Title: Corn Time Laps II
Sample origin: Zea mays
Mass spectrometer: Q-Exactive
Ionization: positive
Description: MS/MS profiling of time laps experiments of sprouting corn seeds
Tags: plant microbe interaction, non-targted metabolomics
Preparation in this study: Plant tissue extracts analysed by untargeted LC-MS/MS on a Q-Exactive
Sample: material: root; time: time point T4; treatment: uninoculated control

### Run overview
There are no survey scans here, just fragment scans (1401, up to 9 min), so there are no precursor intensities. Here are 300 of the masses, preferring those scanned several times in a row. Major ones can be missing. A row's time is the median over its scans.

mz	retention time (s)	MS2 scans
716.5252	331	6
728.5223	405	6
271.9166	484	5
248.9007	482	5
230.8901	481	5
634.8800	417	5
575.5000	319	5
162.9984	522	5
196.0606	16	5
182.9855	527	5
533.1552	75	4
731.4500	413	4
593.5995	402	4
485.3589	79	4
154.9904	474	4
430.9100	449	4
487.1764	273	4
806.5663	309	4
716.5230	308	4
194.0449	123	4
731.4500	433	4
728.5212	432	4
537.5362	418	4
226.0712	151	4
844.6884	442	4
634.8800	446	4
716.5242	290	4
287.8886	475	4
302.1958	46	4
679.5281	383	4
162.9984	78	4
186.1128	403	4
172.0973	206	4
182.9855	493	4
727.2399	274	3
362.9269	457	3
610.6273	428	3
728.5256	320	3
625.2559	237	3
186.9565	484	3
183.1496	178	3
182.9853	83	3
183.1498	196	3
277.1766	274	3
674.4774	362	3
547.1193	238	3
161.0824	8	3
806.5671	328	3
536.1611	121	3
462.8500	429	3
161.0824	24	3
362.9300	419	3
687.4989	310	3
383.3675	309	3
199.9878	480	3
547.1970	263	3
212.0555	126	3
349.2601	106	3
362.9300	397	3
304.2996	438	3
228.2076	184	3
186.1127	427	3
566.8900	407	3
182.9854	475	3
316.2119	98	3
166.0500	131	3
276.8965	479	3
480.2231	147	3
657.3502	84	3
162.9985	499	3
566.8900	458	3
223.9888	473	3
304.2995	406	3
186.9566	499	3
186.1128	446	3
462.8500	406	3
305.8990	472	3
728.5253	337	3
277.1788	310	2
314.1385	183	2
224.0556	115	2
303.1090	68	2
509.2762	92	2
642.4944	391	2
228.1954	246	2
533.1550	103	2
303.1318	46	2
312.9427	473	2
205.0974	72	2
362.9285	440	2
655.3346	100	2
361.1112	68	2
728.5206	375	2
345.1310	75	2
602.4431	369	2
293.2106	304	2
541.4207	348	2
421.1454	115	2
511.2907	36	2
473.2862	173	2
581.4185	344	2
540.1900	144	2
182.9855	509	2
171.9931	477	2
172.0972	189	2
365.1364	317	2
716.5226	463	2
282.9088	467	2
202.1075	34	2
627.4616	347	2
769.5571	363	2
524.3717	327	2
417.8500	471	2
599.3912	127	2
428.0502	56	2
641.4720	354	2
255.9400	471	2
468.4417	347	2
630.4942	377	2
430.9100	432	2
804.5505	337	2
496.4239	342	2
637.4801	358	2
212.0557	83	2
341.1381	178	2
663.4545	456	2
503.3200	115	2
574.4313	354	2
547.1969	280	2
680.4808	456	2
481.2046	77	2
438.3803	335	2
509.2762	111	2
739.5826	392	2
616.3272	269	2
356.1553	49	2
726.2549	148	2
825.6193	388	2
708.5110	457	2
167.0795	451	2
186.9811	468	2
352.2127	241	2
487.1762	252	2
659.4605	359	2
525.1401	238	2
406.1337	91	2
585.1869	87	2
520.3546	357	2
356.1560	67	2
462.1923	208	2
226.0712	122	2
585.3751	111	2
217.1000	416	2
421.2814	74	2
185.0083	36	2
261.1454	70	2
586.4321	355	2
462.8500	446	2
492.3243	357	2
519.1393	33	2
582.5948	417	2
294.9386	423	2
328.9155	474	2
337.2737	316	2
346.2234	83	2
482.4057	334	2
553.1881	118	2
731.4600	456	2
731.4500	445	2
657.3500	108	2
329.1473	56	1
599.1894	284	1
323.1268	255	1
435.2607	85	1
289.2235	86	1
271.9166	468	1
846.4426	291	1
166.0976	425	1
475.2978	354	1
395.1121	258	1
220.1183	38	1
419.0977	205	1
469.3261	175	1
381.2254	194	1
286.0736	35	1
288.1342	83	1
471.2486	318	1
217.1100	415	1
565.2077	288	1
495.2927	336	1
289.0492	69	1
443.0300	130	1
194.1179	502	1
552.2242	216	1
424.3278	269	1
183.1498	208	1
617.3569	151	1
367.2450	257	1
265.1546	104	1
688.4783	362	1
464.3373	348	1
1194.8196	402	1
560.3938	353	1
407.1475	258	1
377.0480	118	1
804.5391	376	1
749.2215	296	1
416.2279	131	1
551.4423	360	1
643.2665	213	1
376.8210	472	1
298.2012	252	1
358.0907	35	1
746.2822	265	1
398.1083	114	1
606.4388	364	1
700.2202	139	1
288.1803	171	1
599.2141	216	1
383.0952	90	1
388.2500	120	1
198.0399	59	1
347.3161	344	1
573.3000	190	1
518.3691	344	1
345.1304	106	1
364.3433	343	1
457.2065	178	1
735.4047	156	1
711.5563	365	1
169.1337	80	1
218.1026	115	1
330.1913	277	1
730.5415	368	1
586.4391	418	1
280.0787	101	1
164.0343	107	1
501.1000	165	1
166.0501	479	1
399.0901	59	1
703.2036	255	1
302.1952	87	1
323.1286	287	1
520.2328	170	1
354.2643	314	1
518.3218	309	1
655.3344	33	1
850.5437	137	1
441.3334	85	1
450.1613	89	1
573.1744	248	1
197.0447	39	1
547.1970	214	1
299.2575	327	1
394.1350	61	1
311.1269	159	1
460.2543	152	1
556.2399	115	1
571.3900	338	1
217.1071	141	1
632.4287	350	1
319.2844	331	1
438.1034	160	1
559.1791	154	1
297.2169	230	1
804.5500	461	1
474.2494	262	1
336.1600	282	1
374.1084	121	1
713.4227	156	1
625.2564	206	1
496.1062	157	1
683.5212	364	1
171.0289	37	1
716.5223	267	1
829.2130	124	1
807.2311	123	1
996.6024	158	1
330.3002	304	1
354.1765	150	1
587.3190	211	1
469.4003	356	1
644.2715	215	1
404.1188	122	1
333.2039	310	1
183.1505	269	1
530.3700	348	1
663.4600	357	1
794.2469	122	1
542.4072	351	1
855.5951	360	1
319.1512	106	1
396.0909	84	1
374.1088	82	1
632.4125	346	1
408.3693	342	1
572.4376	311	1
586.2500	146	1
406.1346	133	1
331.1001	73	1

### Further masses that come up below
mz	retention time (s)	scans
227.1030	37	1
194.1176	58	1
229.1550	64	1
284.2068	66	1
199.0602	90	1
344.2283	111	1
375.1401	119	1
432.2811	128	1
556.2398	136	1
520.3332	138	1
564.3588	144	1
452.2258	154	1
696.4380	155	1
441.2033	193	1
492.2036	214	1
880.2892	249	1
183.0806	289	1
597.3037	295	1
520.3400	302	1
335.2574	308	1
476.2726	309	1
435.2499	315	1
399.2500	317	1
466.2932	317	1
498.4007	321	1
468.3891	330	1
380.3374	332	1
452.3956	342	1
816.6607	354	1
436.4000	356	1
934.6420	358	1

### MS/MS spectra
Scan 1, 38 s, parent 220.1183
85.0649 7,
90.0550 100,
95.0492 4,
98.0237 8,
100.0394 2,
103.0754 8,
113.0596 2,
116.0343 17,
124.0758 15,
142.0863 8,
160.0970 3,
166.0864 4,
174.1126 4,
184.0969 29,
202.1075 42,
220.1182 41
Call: Neutral formula C9H17NO5 ([M+H]+); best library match pantothenic acid, SMILES CC(C)(CO)C(O)C(=O)NCCC(=O)O. Stereochemistry is not determined.
Assigned peaks:
- m/z 220.1182 precursor
- m/z 202.1075 C9H16NO4+ (loss of H2O)
- m/z 184.0969 C9H14NO3+ (loss of 2 H2O)
- m/z 174.1126 C8H16NO3+ (loss of CH2O2)
- m/z 166.0864 C9H12NO2+ (loss of 3 H2O)
- m/z 160.0970 C7H14NO3+ from *CNC(=O)C(O)C(C)(C)CO
- m/z 142.0863 C7H12NO2+ (loss of C2H6O3)
- m/z 124.0758 C7H10NO+
- m/z 116.0343 C4H6NO3+ from *C(=O)NCCC(=O)O
- m/z 113.0596 C6H9O2+ (loss of C3H9NO3)
- m/z 103.0754 C5H11O2+ from *C(O)C(C)(C)CO
- m/z 100.0394 C4H6NO2+ (loss of C5H12O3)
- m/z 98.0237 C4H4NO2+
- m/z 95.0492 C6H7O+
- m/z 90.0550 C3H8NO2+ (loss of C6H10O3)
- m/z 85.0649 C5H9O+ (loss of C4H9NO4)

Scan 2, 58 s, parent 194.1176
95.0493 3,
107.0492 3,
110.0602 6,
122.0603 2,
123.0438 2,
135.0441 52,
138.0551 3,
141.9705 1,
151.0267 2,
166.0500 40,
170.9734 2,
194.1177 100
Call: Likely 2-phenyl-2-(propylamino)acetic acid, CCCNC(C(=O)O)c1ccccc1 (C11H15NO2, [M+H]+). Estimated probability 0.82.
Ranked candidates for C11H15NO2 [M+H]+:
- 2-phenyl-2-(propylamino)acetic acid, CCCNC(C(=O)O)c1ccccc1 (0.82)
- something else (0.18)
Assigned peaks:
- m/z 194.1177 precursor
- m/z 138.0551 C7H8NO2+ (loss of C4H8)
- m/z 135.0441 C8H7O2+ from *C(C(=O)O)c1ccccc1
- m/z 122.0603 C7H8NO+ (loss of C4H8O)
- m/z 110.0602 C6H8NO+ (loss of C5H8O)
- m/z 107.0492 C7H7O+ (loss of C4H9NO)
- m/z 95.0493 C6H7O+ (loss of C5H9NO)

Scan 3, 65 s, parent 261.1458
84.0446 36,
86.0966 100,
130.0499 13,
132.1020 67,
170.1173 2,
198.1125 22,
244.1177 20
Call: [M+H]+ of gamma-Glutamylleucine (C11H20N2O5); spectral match. CC(C)CC(NC(=O)CCC(N)C(=O)O)C(=O)O Stereochemistry is not determined. Belongs to Organic acids and derivatives > Carboxylic acids and derivatives.
Assigned peaks:
- m/z 244.1177 C11H18NO5+ (loss of NH3)
- m/z 198.1125 C10H16NO3+ (loss of CH5NO2)
- m/z 170.1173 C9H16NO2+ (loss of C2H5NO3)
- m/z 132.1020 C6H14NO2+ (loss of C5H7NO3)
- m/z 130.0499 C5H8NO3+ (loss of C6H13NO2)
- m/z 86.0966 C5H12N+ (loss of C6H9NO5)
- m/z 84.0446 C4H6NO+ (loss of C7H15NO4)

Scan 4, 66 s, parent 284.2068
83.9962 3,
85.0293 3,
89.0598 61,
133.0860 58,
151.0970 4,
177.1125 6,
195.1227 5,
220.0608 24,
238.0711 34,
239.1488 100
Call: [M+NH4]+ of C12H26O6; best candidate, uncertain: 3,6,9,12,15-Pentaoxaheptadecan-1-ol, CCOCCOCCOCCOCCOCCO. Estimated probability 0.52. Class: Organooxygen compounds.
Ranked candidates for C12H26O6 [M+NH4]+:
- 3,6,9,12,15-Pentaoxaheptadecan-1-ol, CCOCCOCCOCCOCCOCCO (0.52)
- something else (0.48)
Assigned peaks:
- m/z 239.1488 C10H23O6+ (loss of C2H7N)
- m/z 195.1227 C8H19O5+ (loss of C4H11NO)
- m/z 151.0970 C6H15O4+ (loss of C6H15NO2)
- m/z 133.0860 C6H13O3+
- m/z 89.0598 C4H9O2+

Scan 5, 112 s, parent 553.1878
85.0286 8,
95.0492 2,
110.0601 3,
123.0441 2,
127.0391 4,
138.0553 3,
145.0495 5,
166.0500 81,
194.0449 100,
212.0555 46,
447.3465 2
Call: Tentatively DIBOA dihexose, COc1ccc2c(c1)OC(OC1OC(CO)C(O)C(OC3OC(CO)C(O)C(O)C3O)C1O)C(=O)N2O or a related isomer (C21H29NO15, [M+NH4]+). Estimated probability 0.53. Class: Benzoxazines.
Ranked candidates for C21H29NO15 [M+NH4]+:
- DIBOA dihexose, COc1ccc2c(c1)OC(OC1OC(CO)C(O)C(OC3OC(CO)C(O)C(O)C3O)C1O)C(=O)N2O (0.26)
- COc1ccc2c(c1)OC(OC1OC(CO)C(O)C(O)C1O)C(=O)N2OC1OC(CO)C(O)C(O)C1O (0.13)
- COc1ccc2c(c1)OC(OC1OC(COC3OC(CO)C(O)C(O)C3O)C(O)C(O)C1O)C(=O)N2O (in silico) (0.05)
- COc1ccc2c(c1)OC(OC1OC(CO)C(OC3OC(CO)C(O)C(O)C3O)C(O)C1O)C(=O)N2O (in silico) (0.03)
- DIMBOA + O-Hex-Hex, COc1ccc2c(c1)OC(OC1OC(CO)C(O)C(O)C1OC1OC(CO)C(O)C(O)C1O)C(=O)N2O (in silico) (0.03)
- something else (0.50)
Assigned peaks:
- m/z 212.0555 C9H10NO5+
- m/z 194.0449 C9H8NO4+
- m/z 166.0500 C8H8NO3+
- m/z 145.0495 C6H9O4+
- m/z 85.0286 C4H5O2+

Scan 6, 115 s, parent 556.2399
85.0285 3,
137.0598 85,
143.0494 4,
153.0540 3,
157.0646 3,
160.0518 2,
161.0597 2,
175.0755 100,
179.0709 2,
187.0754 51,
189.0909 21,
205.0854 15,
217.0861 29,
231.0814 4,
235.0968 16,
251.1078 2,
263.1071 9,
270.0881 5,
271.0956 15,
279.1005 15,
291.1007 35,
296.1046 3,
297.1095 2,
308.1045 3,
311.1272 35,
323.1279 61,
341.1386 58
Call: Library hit: COc1cc(C(O)C2COC(c3ccc(OC4OC(CO)C(O)C(O)C4O)c(OC)c3)C2CO)ccc1O; C26H34O12; [M+NH4]+. The isomer olivil 4-O-glucopyranoside (COc1cc(CC2(O)COC(c3ccc(OC4OC(CO)C(O)C(O)C4O)c(OC)c3)C2CO)ccc1O) fits about as well. Belongs to Lignans, neolignans and related compounds / Lignan glycosides.
Assigned peaks:
- m/z 291.1007 C19H15O3+
- m/z 279.1005 C18H15O3+
- m/z 271.0956 C16H15O4+
- m/z 217.0861 C13H13O3+
- m/z 205.0854 C12H13O3+
- m/z 189.0909 C12H13O2+
- m/z 187.0754 C12H11O2+
- m/z 175.0755 C11H11O2+
- m/z 157.0646 C11H9O+
- m/z 153.0540 C8H9O3+
- m/z 137.0598 C8H9O2+

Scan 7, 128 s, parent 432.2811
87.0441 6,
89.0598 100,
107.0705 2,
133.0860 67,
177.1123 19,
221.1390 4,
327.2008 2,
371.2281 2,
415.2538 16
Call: Likely Nonaethylene glycol, OCCOCCOCCOCCOCCOCCOCCOCCOCCO (C18H38O10, [M+NH4]+). Estimated probability 0.88. Class: Organooxygen compounds.
Ranked candidates for C18H38O10 [M+NH4]+:
- Nonaethylene glycol, OCCOCCOCCOCCOCCOCCOCCOCCOCCO (0.88)
- something else (0.12)
Assigned peaks:
- m/z 415.2538 C18H39O10+ (loss of NH3)
- m/z 221.1390 C10H21O5+ from *CCOCCOCCOCCOCCO
- m/z 177.1123 C8H17O4+ from *CCOCCOCCOCCO
- m/z 133.0860 C6H13O3+ from *CCOCCOCCO
- m/z 89.0598 C4H9O2+ from *CCOCCO
- m/z 87.0441 C4H7O2+

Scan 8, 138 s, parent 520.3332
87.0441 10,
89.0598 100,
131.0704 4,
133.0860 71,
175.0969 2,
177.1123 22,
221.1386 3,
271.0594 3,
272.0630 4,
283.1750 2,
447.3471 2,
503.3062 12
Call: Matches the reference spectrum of undecaethylene glycol. Formula C22H46O12, ion [M+NH4]+, structure O(CCOCCOCCO)CCOCCOCCOCCOCCOCCOCCOCCO. No standard was run, so an isomer is possible.
Assigned peaks:
- m/z 503.3062 C22H47O12+ (loss of NH3)
- m/z 221.1386 C10H21O5+ from *CCOCCOCCOCCOCCO
- m/z 177.1123 C8H17O4+ from *CCOCCOCCOCCO
- m/z 175.0969 C8H15O4+
- m/z 133.0860 C6H13O3+ from *CCOCCOCCO
- m/z 131.0704 C6H11O3+
- m/z 89.0598 C4H9O2+ from *CCOCCO
- m/z 87.0441 C4H7O2+

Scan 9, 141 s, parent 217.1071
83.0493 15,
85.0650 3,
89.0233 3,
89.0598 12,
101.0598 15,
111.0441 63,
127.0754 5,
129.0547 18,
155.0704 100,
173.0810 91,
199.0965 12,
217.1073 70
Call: [M+H]+ of C10H16O5; best candidate, uncertain: Lactone G (AA-DEG), O=C1CCCCC(=O)OCCOCCO1. Estimated probability 0.63.
Ranked candidates for C10H16O5 [M+H]+:
- Lactone G (AA-DEG), O=C1CCCCC(=O)OCCOCCO1 (0.63)
- something else (0.37)
Assigned peaks:
- m/z 217.1073 precursor
- m/z 199.0965 C10H15O4+ (loss of H2O)
- m/z 173.0810 C8H13O4+ (loss of C2H4O)
- m/z 155.0704 C8H11O3+ (loss of C2H6O2)
- m/z 129.0547 C6H9O3+ (loss of C4H8O2)
- m/z 127.0754 C7H11O2+ (loss of C3H6O3)
- m/z 111.0441 C6H7O2+ (loss of C4H10O3)
- m/z 101.0598 C5H9O2+ (loss of C5H8O3)
- m/z 89.0598 C4H9O2+ (loss of C6H8O3)
- m/z 83.0493 C5H7O+ (loss of C5H10O4)

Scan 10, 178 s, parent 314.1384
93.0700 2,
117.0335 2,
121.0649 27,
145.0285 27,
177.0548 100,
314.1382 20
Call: [M+H]+, C18H19NO4, COc1cc(C=CC(=O)NCCc2ccc(O)cc2)ccc1O, feruloyltyramine [level 2].
Assigned peaks:
- m/z 314.1382 precursor
- m/z 177.0548 C10H9O3+ feruloyl acylium
- m/z 145.0285 C9H5O2+ (loss of C9H15NO2)
- m/z 121.0649 C8H9O+ from *CCc1ccc(O)cc1
- m/z 117.0335 C8H5O+ (loss of C10H15NO3)
- m/z 93.0700 C7H9+

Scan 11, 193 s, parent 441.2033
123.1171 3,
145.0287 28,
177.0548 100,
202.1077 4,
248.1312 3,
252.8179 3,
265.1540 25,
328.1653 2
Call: C24H28N2O6, seen as [M+H]+; assigned to Diferuloyl putrescine, COc1cc(C=CC(=O)NCCCCNC(=O)C=Cc2ccc(O)c(OC)c2)ccc1O. Estimated probability 0.94. Class: Cinnamic acids and derivatives.
Ranked candidates for C24H28N2O6 [M+H]+:
- Diferuloyl putrescine, COc1cc(C=CC(=O)NCCCCNC(=O)C=Cc2ccc(O)c(OC)c2)ccc1O (0.94)
- something else (0.06)
Assigned peaks:
- m/z 265.1540 C14H21N2O3+ from *NCCCCNC(=O)C=Cc1ccc(O)c(OC)c1
- m/z 177.0548 C10H9O3+ feruloyl acylium
- m/z 145.0287 C9H5O2+

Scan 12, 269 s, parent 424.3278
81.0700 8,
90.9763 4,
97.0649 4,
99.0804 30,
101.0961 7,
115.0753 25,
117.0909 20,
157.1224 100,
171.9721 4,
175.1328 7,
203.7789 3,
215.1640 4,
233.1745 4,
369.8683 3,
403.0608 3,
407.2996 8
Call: [M+NH4]+ of C21H42O7; best candidate, uncertain: C=CCOCC(C)OCC(C)OCC(C)OCC(C)OCC(C)OCC(C)O. Estimated probability 0.63. Class: Organooxygen compounds.
Ranked candidates for C21H42O7 [M+NH4]+:
- C=CCOCC(C)OCC(C)OCC(C)OCC(C)OCC(C)OCC(C)O (0.63)
- something else (0.37)
Assigned peaks:
- m/z 407.2996 C21H43O7+ (loss of NH3)
- m/z 175.1328 C9H19O3+
- m/z 157.1224 C9H17O2+
- m/z 117.0909 C6H13O2+
- m/z 115.0753 C6H11O2+
- m/z 101.0961 C6H13O+
- m/z 99.0804 C6H11O+
- m/z 97.0649 C6H9O+
- m/z 81.0700 C6H9+

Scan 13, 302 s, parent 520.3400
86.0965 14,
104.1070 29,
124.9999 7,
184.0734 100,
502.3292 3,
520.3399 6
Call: Lipid: LPC 18:2 (C26H50NO7P, [M+H]+). The chain is known only by its carbons and double bonds.
Assigned peaks:
- m/z 520.3399 precursor
- m/z 184.0734 C5H15NO4P+
- m/z 124.9999 C2H6O4P+
- m/z 104.1070 C5H14NO+
- m/z 86.0965 C5H12N+

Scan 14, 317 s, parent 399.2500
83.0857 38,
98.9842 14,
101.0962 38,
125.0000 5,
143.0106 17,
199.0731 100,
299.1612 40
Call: Putatively Tri(butoxyethyl)phosphate (C18H39O7P, [M+H]+): CCCCOCCOP(=O)(OCCOCCCC)OCCOCCCC. Belongs to Organic phosphoric acids and derivatives.
Assigned peaks:
- m/z 299.1612 C12H28O6P+ from *OP(=O)(OCCOCCCC)OCCOCCCC
- m/z 199.0731 C6H16O5P+
- m/z 143.0106 C2H8O5P+
- m/z 125.0000 C2H6O4P+
- m/z 101.0962 C6H13O+ from *CCOCCCC
- m/z 98.9842 H4O4P+
- m/z 83.0857 C6H11+

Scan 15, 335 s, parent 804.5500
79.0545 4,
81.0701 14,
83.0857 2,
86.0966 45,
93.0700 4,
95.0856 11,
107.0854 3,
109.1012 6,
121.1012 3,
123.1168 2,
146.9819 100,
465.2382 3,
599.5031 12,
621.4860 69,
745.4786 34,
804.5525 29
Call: A weak lead: PC 36:4, C44H80NO8P, [M+Na]+. Estimated probability 0.59.
Assigned peaks:
- m/z 804.5525 precursor
- m/z 745.4786 C41H71NaO8P+ (loss of C3H9N)
- m/z 146.9819 C2H5NaO4P+
- m/z 109.1012 C8H13+
- m/z 95.0856 C7H11+
- m/z 93.0700 C7H9+
- m/z 86.0966 C5H12N+
- m/z 81.0701 C6H9+

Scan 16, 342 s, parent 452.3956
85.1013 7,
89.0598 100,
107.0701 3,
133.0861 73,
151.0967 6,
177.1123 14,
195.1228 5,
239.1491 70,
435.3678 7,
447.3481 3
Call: [M+NH4]+ of C24H50O6; probably CCCCCCCCCCCCCCOCCOCCOCCOCCOCCO or a near isomer. Estimated probability 0.75. Class: Organooxygen compounds.
Assigned peaks:
- m/z 435.3678 C24H51O6+ (loss of NH3)
- m/z 239.1491 C10H23O6+
- m/z 195.1228 C8H19O5+
- m/z 151.0967 C6H15O4+
- m/z 85.1013 C6H13+

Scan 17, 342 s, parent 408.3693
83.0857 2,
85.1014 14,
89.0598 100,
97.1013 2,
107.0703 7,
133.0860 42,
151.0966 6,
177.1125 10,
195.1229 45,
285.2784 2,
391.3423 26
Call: Tentatively 2-[2-[2-(2-tetradecoxyethoxy)ethoxy]ethoxy]ethanol, CCCCCCCCCCCCCCOCCOCCOCCOCCO or a related isomer (C22H46O5, [M+NH4]+). Estimated probability 0.69. Class: Organooxygen compounds.
Assigned peaks:
- m/z 391.3423 C22H47O5+ (loss of NH3)
- m/z 195.1229 C8H19O5+
- m/z 151.0966 C6H15O4+
- m/z 107.0703 C4H11O3+
- m/z 85.1014 C6H13+

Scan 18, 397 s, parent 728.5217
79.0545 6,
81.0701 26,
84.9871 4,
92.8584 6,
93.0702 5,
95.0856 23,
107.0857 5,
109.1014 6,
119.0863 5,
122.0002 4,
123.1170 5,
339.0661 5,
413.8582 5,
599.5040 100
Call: [M+NH4]+ of C40H71O8P; probably CCCCCC=CCC=CCCCCCCCC(=O)OCC(COP(=O)(O)OC)OC(=O)CCCCCCCC=CCC=CCCCCC or a near isomer. Estimated probability 0.71.
Assigned peaks:
- m/z 599.5040 C39H67O4+
- m/z 123.1170 C9H15+
- m/z 119.0863 C9H11+
- m/z 109.1014 C8H13+
- m/z 107.0857 C8H11+
- m/z 95.0856 C7H11+
- m/z 93.0702 C7H9+
- m/z 81.0701 C6H9+
- m/z 79.0545 C6H7+

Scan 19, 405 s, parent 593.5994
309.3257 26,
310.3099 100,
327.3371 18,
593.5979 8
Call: [M+H]+ of C38H76N2O2; probably CCCCCCCCCCCCCCCCCC(=O)NCCNC(=O)CCCCCCCCCCCCCCCCC or a near isomer. Estimated probability 0.75. Class: Fatty Acyls.
Assigned peaks:
- m/z 593.5979 precursor
- m/z 327.3371 C20H43N2O+
- m/z 310.3099 C20H40NO+
- m/z 309.3257 C20H41N2+

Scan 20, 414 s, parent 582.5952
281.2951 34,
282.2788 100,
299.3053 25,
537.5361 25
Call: Tentatively N-[2-(hexadecanoylamino)ethyl]octadecanamide, CCCCCCCCCCCCCCCCCC(=O)NCCNC(=O)CCCCCCCCCCCCCCC or a related isomer (C36H72N2O2, [M+NH4]+). Estimated probability 0.65.
Assigned peaks:
- m/z 537.5361 C34H69N2O2+ (loss of C2H7N)
- m/z 299.3053 C18H39N2O+
- m/z 282.2788 C18H36NO+
- m/z 281.2951 C18H37N2+

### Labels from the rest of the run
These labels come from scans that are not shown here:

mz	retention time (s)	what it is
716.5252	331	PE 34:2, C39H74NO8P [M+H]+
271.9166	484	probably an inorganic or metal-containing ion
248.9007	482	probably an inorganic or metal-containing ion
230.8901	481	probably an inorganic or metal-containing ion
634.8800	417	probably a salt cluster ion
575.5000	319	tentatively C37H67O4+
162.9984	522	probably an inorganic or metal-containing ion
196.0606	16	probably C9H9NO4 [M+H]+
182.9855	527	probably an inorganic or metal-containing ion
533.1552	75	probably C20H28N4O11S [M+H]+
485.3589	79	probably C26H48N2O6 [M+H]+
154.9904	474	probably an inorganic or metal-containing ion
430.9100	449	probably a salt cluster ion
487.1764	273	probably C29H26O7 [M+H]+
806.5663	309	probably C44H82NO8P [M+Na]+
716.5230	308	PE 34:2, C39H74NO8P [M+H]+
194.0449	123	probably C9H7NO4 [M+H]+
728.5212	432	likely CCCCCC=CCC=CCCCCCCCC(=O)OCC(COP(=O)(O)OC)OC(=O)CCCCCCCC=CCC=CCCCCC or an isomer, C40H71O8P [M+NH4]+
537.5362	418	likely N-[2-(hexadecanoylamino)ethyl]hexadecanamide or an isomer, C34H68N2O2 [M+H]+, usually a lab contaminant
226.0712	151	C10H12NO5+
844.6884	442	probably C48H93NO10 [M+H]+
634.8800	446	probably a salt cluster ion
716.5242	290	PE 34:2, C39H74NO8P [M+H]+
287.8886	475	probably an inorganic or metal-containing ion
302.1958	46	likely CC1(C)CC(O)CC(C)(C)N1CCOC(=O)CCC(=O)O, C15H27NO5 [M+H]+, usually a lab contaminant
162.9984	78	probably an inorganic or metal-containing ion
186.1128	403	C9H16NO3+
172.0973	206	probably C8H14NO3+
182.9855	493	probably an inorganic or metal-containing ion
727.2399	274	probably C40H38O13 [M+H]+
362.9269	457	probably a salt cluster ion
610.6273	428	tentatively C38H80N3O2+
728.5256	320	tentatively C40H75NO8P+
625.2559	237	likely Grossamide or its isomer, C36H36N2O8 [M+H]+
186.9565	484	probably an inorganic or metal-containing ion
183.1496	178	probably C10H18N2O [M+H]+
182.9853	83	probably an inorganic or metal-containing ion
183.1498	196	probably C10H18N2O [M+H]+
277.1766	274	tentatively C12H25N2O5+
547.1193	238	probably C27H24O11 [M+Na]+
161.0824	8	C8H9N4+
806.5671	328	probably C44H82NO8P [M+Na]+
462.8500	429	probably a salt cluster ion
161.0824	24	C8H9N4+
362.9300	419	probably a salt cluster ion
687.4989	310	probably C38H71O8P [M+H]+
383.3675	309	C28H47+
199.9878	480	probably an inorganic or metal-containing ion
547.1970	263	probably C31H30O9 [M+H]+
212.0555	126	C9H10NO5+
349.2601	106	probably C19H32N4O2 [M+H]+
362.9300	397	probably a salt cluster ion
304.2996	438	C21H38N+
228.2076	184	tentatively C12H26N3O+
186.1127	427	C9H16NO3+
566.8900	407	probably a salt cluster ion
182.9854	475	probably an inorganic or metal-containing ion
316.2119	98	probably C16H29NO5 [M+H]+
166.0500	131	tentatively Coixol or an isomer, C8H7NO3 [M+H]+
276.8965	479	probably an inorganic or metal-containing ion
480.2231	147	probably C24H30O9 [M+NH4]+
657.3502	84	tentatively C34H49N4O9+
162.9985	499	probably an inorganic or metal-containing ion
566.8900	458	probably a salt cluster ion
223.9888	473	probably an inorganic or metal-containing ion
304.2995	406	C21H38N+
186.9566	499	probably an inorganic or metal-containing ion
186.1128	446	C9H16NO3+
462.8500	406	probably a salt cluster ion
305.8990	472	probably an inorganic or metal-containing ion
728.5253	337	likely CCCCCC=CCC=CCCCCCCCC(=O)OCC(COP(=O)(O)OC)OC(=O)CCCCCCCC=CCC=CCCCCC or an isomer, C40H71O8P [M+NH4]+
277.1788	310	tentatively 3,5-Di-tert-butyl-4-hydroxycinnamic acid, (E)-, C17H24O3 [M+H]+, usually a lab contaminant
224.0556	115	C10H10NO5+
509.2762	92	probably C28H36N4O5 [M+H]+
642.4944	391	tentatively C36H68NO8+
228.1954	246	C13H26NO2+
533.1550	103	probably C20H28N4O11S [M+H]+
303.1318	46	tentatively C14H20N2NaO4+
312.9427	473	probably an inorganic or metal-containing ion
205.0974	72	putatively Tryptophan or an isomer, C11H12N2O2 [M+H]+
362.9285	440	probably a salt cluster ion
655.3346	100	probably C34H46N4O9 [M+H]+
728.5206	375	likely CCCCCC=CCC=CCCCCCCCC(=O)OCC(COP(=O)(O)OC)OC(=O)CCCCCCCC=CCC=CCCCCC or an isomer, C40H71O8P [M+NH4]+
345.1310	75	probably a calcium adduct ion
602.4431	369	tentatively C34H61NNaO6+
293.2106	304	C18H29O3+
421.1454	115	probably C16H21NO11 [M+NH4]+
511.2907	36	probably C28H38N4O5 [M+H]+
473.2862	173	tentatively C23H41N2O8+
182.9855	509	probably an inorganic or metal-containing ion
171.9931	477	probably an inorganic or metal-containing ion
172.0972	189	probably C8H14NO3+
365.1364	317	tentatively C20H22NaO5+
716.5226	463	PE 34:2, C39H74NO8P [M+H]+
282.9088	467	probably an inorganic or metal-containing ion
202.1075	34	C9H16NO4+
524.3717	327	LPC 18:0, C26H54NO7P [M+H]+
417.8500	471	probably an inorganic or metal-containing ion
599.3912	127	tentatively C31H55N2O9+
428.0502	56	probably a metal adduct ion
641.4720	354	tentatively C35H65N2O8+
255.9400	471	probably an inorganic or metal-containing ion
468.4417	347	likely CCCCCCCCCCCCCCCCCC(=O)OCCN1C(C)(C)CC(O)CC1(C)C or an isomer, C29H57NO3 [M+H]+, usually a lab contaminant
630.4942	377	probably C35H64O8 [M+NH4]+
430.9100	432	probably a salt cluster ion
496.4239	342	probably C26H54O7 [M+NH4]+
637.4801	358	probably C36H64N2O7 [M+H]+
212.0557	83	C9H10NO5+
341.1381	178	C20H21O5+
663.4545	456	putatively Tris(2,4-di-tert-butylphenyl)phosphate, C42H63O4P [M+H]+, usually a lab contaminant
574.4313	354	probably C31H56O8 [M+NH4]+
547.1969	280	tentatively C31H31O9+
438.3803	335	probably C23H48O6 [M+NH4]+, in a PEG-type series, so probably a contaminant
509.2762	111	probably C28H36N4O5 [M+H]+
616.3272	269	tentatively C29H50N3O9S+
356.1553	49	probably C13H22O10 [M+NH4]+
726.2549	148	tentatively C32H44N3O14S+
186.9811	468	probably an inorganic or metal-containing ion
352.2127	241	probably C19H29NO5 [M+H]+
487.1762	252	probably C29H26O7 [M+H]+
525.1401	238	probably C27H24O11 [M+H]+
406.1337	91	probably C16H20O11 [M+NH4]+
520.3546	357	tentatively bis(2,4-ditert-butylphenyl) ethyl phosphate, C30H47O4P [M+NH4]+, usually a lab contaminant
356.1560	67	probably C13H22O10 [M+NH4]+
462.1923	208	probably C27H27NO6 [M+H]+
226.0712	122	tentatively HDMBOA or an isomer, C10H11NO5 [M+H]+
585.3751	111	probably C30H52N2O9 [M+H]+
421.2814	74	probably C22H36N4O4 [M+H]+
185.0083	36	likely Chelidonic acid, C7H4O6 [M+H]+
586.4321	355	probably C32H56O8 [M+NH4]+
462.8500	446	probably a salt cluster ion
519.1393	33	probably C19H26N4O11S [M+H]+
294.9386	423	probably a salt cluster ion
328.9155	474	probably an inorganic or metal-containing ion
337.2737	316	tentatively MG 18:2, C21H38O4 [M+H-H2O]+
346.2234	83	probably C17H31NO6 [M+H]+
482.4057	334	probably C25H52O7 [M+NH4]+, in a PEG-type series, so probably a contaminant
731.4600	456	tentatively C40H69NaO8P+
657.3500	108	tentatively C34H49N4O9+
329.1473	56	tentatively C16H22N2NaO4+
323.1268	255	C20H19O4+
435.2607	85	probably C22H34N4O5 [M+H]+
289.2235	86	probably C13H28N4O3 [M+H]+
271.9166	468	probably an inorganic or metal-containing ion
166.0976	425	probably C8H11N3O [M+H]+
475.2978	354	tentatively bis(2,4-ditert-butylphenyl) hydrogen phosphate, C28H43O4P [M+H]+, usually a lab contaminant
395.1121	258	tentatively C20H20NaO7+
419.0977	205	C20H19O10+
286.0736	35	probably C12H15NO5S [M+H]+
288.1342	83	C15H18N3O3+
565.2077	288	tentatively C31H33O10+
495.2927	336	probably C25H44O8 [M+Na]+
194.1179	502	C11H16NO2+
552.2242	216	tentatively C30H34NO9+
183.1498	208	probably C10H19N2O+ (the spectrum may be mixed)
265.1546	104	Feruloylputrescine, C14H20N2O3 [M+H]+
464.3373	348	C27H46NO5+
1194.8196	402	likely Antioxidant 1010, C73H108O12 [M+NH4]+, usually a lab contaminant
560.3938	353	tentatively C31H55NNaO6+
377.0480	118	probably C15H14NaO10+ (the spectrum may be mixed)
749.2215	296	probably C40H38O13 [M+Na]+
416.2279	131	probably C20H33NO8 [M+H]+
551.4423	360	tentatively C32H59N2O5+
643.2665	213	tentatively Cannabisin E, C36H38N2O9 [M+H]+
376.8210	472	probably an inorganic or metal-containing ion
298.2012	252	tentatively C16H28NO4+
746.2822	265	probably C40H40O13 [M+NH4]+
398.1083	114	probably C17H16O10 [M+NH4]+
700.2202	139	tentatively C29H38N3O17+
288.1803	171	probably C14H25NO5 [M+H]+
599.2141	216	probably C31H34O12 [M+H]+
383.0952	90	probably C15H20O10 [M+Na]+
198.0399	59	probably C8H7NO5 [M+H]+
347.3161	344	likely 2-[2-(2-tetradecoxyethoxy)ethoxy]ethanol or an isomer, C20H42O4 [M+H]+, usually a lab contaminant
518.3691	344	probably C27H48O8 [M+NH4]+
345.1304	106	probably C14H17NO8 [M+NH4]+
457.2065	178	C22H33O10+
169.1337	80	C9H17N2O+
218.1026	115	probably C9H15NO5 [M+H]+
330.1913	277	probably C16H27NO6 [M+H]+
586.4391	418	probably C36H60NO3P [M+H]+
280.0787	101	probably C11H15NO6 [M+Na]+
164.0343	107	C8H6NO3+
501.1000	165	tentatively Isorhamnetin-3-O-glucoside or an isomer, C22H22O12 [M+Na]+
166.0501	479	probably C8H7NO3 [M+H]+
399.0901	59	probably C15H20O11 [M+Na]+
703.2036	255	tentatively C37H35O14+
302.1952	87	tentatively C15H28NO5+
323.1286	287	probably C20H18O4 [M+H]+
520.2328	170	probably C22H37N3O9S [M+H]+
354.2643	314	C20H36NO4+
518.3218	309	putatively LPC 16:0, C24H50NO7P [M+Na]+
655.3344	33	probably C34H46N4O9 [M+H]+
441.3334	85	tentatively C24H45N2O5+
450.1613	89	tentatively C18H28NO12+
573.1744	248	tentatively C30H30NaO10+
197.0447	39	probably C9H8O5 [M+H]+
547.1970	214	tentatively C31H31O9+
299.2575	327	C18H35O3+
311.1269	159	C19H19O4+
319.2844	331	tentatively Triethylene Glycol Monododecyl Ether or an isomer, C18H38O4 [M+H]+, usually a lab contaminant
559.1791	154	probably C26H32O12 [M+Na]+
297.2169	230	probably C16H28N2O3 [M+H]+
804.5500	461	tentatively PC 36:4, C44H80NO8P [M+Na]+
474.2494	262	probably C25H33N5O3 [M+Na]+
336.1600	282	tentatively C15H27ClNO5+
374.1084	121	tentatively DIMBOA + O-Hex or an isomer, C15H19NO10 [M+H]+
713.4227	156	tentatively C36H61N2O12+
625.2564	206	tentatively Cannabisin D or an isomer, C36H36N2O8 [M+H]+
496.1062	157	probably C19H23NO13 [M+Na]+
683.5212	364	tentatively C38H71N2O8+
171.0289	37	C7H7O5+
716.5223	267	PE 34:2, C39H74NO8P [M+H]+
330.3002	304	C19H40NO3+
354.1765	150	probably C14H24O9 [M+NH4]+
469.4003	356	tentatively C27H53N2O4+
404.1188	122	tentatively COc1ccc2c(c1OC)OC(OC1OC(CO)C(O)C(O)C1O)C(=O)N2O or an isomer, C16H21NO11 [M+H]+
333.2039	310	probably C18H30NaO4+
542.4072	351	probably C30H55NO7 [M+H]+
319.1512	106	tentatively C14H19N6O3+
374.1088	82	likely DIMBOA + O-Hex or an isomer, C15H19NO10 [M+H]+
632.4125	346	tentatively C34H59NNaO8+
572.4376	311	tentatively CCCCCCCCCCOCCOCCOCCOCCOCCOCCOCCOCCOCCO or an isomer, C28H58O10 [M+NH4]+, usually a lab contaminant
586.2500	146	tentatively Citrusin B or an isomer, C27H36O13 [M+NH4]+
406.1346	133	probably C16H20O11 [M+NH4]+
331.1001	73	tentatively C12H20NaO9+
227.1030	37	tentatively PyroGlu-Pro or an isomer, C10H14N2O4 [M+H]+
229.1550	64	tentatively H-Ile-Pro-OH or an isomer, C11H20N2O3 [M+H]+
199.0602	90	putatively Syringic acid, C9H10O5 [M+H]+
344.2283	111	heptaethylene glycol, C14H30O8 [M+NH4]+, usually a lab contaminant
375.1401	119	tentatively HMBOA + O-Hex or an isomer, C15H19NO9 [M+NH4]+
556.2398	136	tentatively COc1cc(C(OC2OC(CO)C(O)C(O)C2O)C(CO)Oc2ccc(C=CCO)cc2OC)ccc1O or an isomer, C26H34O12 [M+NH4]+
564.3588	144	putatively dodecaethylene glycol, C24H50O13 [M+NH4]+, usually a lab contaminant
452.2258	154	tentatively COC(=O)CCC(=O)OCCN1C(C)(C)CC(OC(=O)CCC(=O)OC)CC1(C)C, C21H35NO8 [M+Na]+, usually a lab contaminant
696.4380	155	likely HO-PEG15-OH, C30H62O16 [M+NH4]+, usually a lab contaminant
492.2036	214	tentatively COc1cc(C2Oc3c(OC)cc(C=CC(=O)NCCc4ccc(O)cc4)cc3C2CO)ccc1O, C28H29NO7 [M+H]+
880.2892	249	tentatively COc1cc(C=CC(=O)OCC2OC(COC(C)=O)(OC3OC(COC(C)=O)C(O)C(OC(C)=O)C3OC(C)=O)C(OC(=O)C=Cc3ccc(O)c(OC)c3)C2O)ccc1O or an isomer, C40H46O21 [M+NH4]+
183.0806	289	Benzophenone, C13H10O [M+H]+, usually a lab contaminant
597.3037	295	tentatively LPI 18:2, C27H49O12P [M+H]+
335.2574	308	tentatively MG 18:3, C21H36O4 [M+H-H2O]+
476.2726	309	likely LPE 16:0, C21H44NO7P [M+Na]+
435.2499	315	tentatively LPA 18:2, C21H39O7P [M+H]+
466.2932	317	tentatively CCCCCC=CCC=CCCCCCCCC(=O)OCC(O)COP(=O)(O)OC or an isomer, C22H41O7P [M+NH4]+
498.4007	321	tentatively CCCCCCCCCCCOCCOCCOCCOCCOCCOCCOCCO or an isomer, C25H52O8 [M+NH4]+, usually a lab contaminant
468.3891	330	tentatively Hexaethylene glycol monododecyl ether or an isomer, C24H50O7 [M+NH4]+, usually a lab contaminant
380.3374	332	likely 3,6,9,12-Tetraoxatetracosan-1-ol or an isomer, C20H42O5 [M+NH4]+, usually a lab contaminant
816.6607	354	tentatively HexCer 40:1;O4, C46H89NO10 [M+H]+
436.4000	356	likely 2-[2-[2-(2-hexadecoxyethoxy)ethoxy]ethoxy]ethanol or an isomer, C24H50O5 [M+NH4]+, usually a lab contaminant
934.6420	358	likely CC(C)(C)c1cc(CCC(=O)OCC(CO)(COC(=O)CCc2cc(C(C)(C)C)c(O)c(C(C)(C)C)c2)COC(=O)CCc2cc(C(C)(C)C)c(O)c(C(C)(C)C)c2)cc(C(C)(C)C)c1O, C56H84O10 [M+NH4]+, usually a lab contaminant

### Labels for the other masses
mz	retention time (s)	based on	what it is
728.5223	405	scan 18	likely CCCCCC=CCC=CCCCCCCCC(=O)OCC(COP(=O)(O)OC)OC(=O)CCCCCCCC=CCC=CCCCCC or an isomer, C40H71O8P [M+NH4]+
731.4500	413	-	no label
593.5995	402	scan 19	likely CCCCCCCCCCCCCCCCCC(=O)NCCNC(=O)CCCCCCCCCCCCCCCCC or an isomer, C38H76N2O2 [M+H]+, usually a lab contaminant
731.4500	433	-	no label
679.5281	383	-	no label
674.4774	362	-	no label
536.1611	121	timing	probably [M+H]+ of the molecule that gives 553.1881 (tentatively DIBOA dihexose or an isomer)
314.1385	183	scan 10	putatively feruloyltyramine, C18H19NO4 [M+H]+
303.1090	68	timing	probably [M+H-2H2O]+ of the molecule that gives 356.1560 (C13H22O10)
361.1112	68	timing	probably [M+Na]+ of the molecule that gives 356.1560 (C13H22O10)
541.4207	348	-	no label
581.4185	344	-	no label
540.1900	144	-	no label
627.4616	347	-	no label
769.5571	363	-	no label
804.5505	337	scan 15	tentatively PC 36:4, C44H80NO8P [M+Na]+
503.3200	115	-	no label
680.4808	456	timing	probably [M+NH4]+ of the molecule that gives 663.4545 (putatively Tris(2,4-di-tert-butylphenyl)phosphate), usually a lab contaminant
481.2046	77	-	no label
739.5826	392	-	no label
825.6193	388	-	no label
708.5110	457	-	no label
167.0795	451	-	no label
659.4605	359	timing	probably [M+Na]+ of the molecule that gives 637.4801 (C36H64N2O7)
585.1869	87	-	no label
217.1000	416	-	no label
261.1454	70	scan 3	putatively gamma-Glutamylleucine or an isomer, C11H20N2O5 [M+H]+
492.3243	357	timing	probably [M+NH4]+ of the molecule that gives 475.2978 (C28H43O4P), usually a lab contaminant
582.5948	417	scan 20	tentatively N-[2-(hexadecanoylamino)ethyl]octadecanamide or an isomer, C36H72N2O2 [M+NH4]+, usually a lab contaminant
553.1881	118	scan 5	tentatively DIBOA dihexose or an isomer, C21H29NO15 [M+NH4]+
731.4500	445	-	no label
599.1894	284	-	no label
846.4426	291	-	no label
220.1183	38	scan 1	putatively pantothenic acid, C9H17NO5 [M+H]+
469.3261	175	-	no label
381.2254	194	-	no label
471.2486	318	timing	probably [M+Na]+ of the molecule that gives 466.2932 (tentatively CCCCCC=CCC=CCCCCCCCC(=O)OCC(O)COP(=O)(O)OC or an isomer)
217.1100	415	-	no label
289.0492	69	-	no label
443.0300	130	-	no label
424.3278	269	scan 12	tentatively C=CCOCC(C)OCC(C)OCC(C)OCC(C)OCC(C)OCC(C)O, C21H42O7 [M+NH4]+, usually a lab contaminant
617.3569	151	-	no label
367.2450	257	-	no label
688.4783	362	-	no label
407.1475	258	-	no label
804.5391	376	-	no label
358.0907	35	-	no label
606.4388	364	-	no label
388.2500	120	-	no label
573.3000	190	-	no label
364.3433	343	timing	probably [M+NH4]+ of the molecule that gives 347.3161 (likely 2-[2-(2-tetradecoxyethoxy)ethoxy]ethanol or an isomer), usually a lab contaminant
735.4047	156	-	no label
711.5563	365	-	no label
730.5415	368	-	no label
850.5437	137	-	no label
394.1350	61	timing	probably [M+NH4]+ of the molecule that gives 399.0901 (C15H20O11)
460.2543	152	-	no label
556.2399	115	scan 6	putatively COc1cc(C(O)C2COC(c3ccc(OC4OC(CO)C(O)C(O)C4O)c(OC)c3)C2CO)ccc1O or an isomer, C26H34O12 [M+NH4]+
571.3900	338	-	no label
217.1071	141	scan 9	tentatively Lactone G (AA-DEG), C10H16O5 [M+H]+, usually a lab contaminant
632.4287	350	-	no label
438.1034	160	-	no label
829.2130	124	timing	probably [2M+Na]+ of the molecule that gives 404.1188 (C16H21NO11)
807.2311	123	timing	probably [2M+H]+ of the molecule that gives 404.1188 (C16H21NO11)
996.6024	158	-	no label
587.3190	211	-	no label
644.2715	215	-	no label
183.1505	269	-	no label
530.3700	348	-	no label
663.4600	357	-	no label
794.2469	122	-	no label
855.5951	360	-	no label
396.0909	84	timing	probably [M+Na]+ of the molecule that gives 374.1088 (likely DIMBOA + O-Hex or an isomer)
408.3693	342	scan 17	tentatively 2-[2-[2-(2-tetradecoxyethoxy)ethoxy]ethoxy]ethanol or an isomer, C22H46O5 [M+NH4]+, usually a lab contaminant
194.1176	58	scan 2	likely 2-phenyl-2-(propylamino)acetic acid, C11H15NO2 [M+H]+
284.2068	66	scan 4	tentatively 3,6,9,12,15-Pentaoxaheptadecan-1-ol, C12H26O6 [M+NH4]+, usually a lab contaminant
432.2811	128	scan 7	likely Nonaethylene glycol, C18H38O10 [M+NH4]+, usually a lab contaminant
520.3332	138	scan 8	putatively undecaethylene glycol, C22H46O12 [M+NH4]+, usually a lab contaminant
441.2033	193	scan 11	Diferuloyl putrescine, C24H28N2O6 [M+H]+
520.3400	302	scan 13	LPC 18:2, C26H50NO7P [M+H]+
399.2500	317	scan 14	putatively Tri(butoxyethyl)phosphate, C18H39O7P [M+H]+, usually a lab contaminant
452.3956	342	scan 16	likely CCCCCCCCCCCCCCOCCOCCOCCOCCOCCO or an isomer, C24H50O6 [M+NH4]+, usually a lab contaminant

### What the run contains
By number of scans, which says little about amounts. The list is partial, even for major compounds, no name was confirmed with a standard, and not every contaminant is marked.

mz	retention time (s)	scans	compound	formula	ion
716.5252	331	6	PE 34:2	C39H74NO8P	[M+H]+
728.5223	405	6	likely CCCCCC=CCC=CCCCCCCCC(=O)OCC(COP(=O)(O)OC)OC(=O)CCCCCCCC=CCC=CCCCCC or an isomer	C40H71O8P	[M+NH4]+
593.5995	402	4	likely CCCCCCCCCCCCCCCCCC(=O)NCCNC(=O)CCCCCCCCCCCCCCCCC or an isomer, usually a lab contaminant	C38H76N2O2	[M+H]+
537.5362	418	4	likely N-[2-(hexadecanoylamino)ethyl]hexadecanamide or an isomer, usually a lab contaminant	C34H68N2O2	[M+H]+
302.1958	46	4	likely CC1(C)CC(O)CC(C)(C)N1CCOC(=O)CCC(=O)O, usually a lab contaminant	C15H27NO5	[M+H]+
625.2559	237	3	likely Grossamide or its isomer	C36H36N2O8	[M+H]+
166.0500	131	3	tentatively Coixol or an isomer	C8H7NO3	[M+H]+
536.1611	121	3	tentatively DIBOA dihexose or an isomer	C21H29NO15	probably [M+H]+
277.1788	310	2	tentatively 3,5-Di-tert-butyl-4-hydroxycinnamic acid, (E)-, usually a lab contaminant	C17H24O3	[M+H]+
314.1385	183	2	putatively feruloyltyramine	C18H19NO4	[M+H]+
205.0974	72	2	putatively Tryptophan or an isomer	C11H12N2O2	[M+H]+
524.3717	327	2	LPC 18:0	C26H54NO7P	[M+H]+
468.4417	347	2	likely CCCCCCCCCCCCCCCCCC(=O)OCCN1C(C)(C)CC(O)CC1(C)C or an isomer, usually a lab contaminant	C29H57NO3	[M+H]+
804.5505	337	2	tentatively PC 36:4	C44H80NO8P	[M+Na]+
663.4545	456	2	putatively Tris(2,4-di-tert-butylphenyl)phosphate, usually a lab contaminant	C42H63O4P	[M+H]+
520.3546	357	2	tentatively bis(2,4-ditert-butylphenyl) ethyl phosphate, usually a lab contaminant	C30H47O4P	[M+NH4]+
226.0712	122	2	tentatively HDMBOA or an isomer	C10H11NO5	[M+H]+
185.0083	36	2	likely Chelidonic acid	C7H4O6	[M+H]+
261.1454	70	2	putatively gamma-Glutamylleucine or an isomer	C11H20N2O5	[M+H]+
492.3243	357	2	tentatively bis(2,4-ditert-butylphenyl) hydrogen phosphate, usually a lab contaminant	C28H43O4P	probably [M+NH4]+
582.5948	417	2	tentatively N-[2-(hexadecanoylamino)ethyl]octadecanamide or an isomer, usually a lab contaminant	C36H72N2O2	[M+NH4]+
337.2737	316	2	tentatively MG 18:2	C21H38O4	[M+H-H2O]+
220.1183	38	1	putatively pantothenic acid	C9H17NO5	[M+H]+
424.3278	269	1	tentatively C=CCOCC(C)OCC(C)OCC(C)OCC(C)OCC(C)OCC(C)O, usually a lab contaminant	C21H42O7	[M+NH4]+
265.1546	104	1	Feruloylputrescine	C14H20N2O3	[M+H]+
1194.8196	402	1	likely Antioxidant 1010, usually a lab contaminant	C73H108O12	[M+NH4]+
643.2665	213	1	tentatively Cannabisin E	C36H38N2O9	[M+H]+
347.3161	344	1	likely 2-[2-(2-tetradecoxyethoxy)ethoxy]ethanol or an isomer, usually a lab contaminant	C20H42O4	[M+H]+
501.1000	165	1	tentatively Isorhamnetin-3-O-glucoside or an isomer	C22H22O12	[M+Na]+
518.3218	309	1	putatively LPC 16:0	C24H50NO7P	[M+Na]+
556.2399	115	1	putatively COc1cc(C(O)C2COC(c3ccc(OC4OC(CO)C(O)C(O)C4O)c(OC)c3)C2CO)ccc1O or an isomer	C26H34O12	[M+NH4]+
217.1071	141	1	tentatively Lactone G (AA-DEG), usually a lab contaminant	C10H16O5	[M+H]+
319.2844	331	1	tentatively Triethylene Glycol Monododecyl Ether or an isomer, usually a lab contaminant	C18H38O4	[M+H]+
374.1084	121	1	tentatively DIMBOA + O-Hex or an isomer	C15H19NO10	[M+H]+
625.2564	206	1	tentatively Cannabisin D or an isomer	C36H36N2O8	[M+H]+
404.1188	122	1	tentatively COc1ccc2c(c1OC)OC(OC1OC(CO)C(O)C(O)C1O)C(=O)N2O or an isomer	C16H21NO11	[M+H]+
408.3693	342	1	tentatively 2-[2-[2-(2-tetradecoxyethoxy)ethoxy]ethoxy]ethanol or an isomer, usually a lab contaminant	C22H46O5	[M+NH4]+
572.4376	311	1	tentatively CCCCCCCCCCOCCOCCOCCOCCOCCOCCOCCOCCOCCO or an isomer, usually a lab contaminant	C28H58O10	[M+NH4]+
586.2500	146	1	tentatively Citrusin B or an isomer	C27H36O13	[M+NH4]+
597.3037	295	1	tentatively LPI 18:2	C27H49O12P	[M+H]+
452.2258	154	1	tentatively COC(=O)CCC(=O)OCCN1C(C)(C)CC(OC(=O)CCC(=O)OC)CC1(C)C, usually a lab contaminant	C21H35NO8	[M+Na]+
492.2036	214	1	tentatively COc1cc(C2Oc3c(OC)cc(C=CC(=O)NCCc4ccc(O)cc4)cc3C2CO)ccc1O	C28H29NO7	[M+H]+
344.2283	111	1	heptaethylene glycol, usually a lab contaminant	C14H30O8	[M+NH4]+
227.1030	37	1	tentatively PyroGlu-Pro or an isomer	C10H14N2O4	[M+H]+
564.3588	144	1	putatively dodecaethylene glycol, usually a lab contaminant	C24H50O13	[M+NH4]+
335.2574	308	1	tentatively MG 18:3	C21H36O4	[M+H-H2O]+
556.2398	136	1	tentatively COc1cc(C(OC2OC(CO)C(O)C(O)C2O)C(CO)Oc2ccc(C=CCO)cc2OC)ccc1O or an isomer	C26H34O12	[M+NH4]+
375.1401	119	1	tentatively HMBOA + O-Hex or an isomer	C15H19NO9	[M+NH4]+
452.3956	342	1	likely CCCCCCCCCCCCCCOCCOCCOCCOCCOCCO or an isomer, usually a lab contaminant	C24H50O6	[M+NH4]+
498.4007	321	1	tentatively CCCCCCCCCCCOCCOCCOCCOCCOCCOCCOCCO or an isomer, usually a lab contaminant	C25H52O8	[M+NH4]+
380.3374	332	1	likely 3,6,9,12-Tetraoxatetracosan-1-ol or an isomer, usually a lab contaminant	C20H42O5	[M+NH4]+
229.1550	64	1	tentatively H-Ile-Pro-OH or an isomer	C11H20N2O3	[M+H]+
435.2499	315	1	tentatively LPA 18:2	C21H39O7P	[M+H]+
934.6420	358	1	likely CC(C)(C)c1cc(CCC(=O)OCC(CO)(COC(=O)CCc2cc(C(C)(C)C)c(O)c(C(C)(C)C)c2)COC(=O)CCc2cc(C(C)(C)C)c(O)c(C(C)(C)C)c2)cc(C(C)(C)C)c1O, usually a lab contaminant	C56H84O10	[M+NH4]+
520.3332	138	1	putatively undecaethylene glycol, usually a lab contaminant	C22H46O12	[M+NH4]+
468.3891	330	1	tentatively Hexaethylene glycol monododecyl ether or an isomer, usually a lab contaminant	C24H50O7	[M+NH4]+
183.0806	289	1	Benzophenone, usually a lab contaminant	C13H10O	[M+H]+
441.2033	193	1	Diferuloyl putrescine	C24H28N2O6	[M+H]+
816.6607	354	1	tentatively HexCer 40:1;O4	C46H89NO10	[M+H]+
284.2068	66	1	tentatively 3,6,9,12,15-Pentaoxaheptadecan-1-ol, usually a lab contaminant	C12H26O6	[M+NH4]+
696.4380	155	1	likely HO-PEG15-OH, usually a lab contaminant	C30H62O16	[M+NH4]+
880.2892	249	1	tentatively COc1cc(C=CC(=O)OCC2OC(COC(C)=O)(OC3OC(COC(C)=O)C(O)C(OC(C)=O)C3OC(C)=O)C(OC(=O)C=Cc3ccc(O)c(OC)c3)C2O)ccc1O or an isomer	C40H46O21	[M+NH4]+
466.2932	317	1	tentatively CCCCCC=CCC=CCCCCCCCC(=O)OCC(O)COP(=O)(O)OC or an isomer	C22H41O7P	[M+NH4]+
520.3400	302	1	LPC 18:2	C26H50NO7P	[M+H]+
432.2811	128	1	likely Nonaethylene glycol, usually a lab contaminant	C18H38O10	[M+NH4]+
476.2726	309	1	likely LPE 16:0	C21H44NO7P	[M+Na]+
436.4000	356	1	likely 2-[2-[2-(2-hexadecoxyethoxy)ethoxy]ethoxy]ethanol or an isomer, usually a lab contaminant	C24H50O5	[M+NH4]+
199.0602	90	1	putatively Syringic acid	C9H10O5	[M+H]+
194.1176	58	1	likely 2-phenyl-2-(propylamino)acetic acid	C11H15NO2	[M+H]+
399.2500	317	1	putatively Tri(butoxyethyl)phosphate, usually a lab contaminant	C18H39O7P	[M+H]+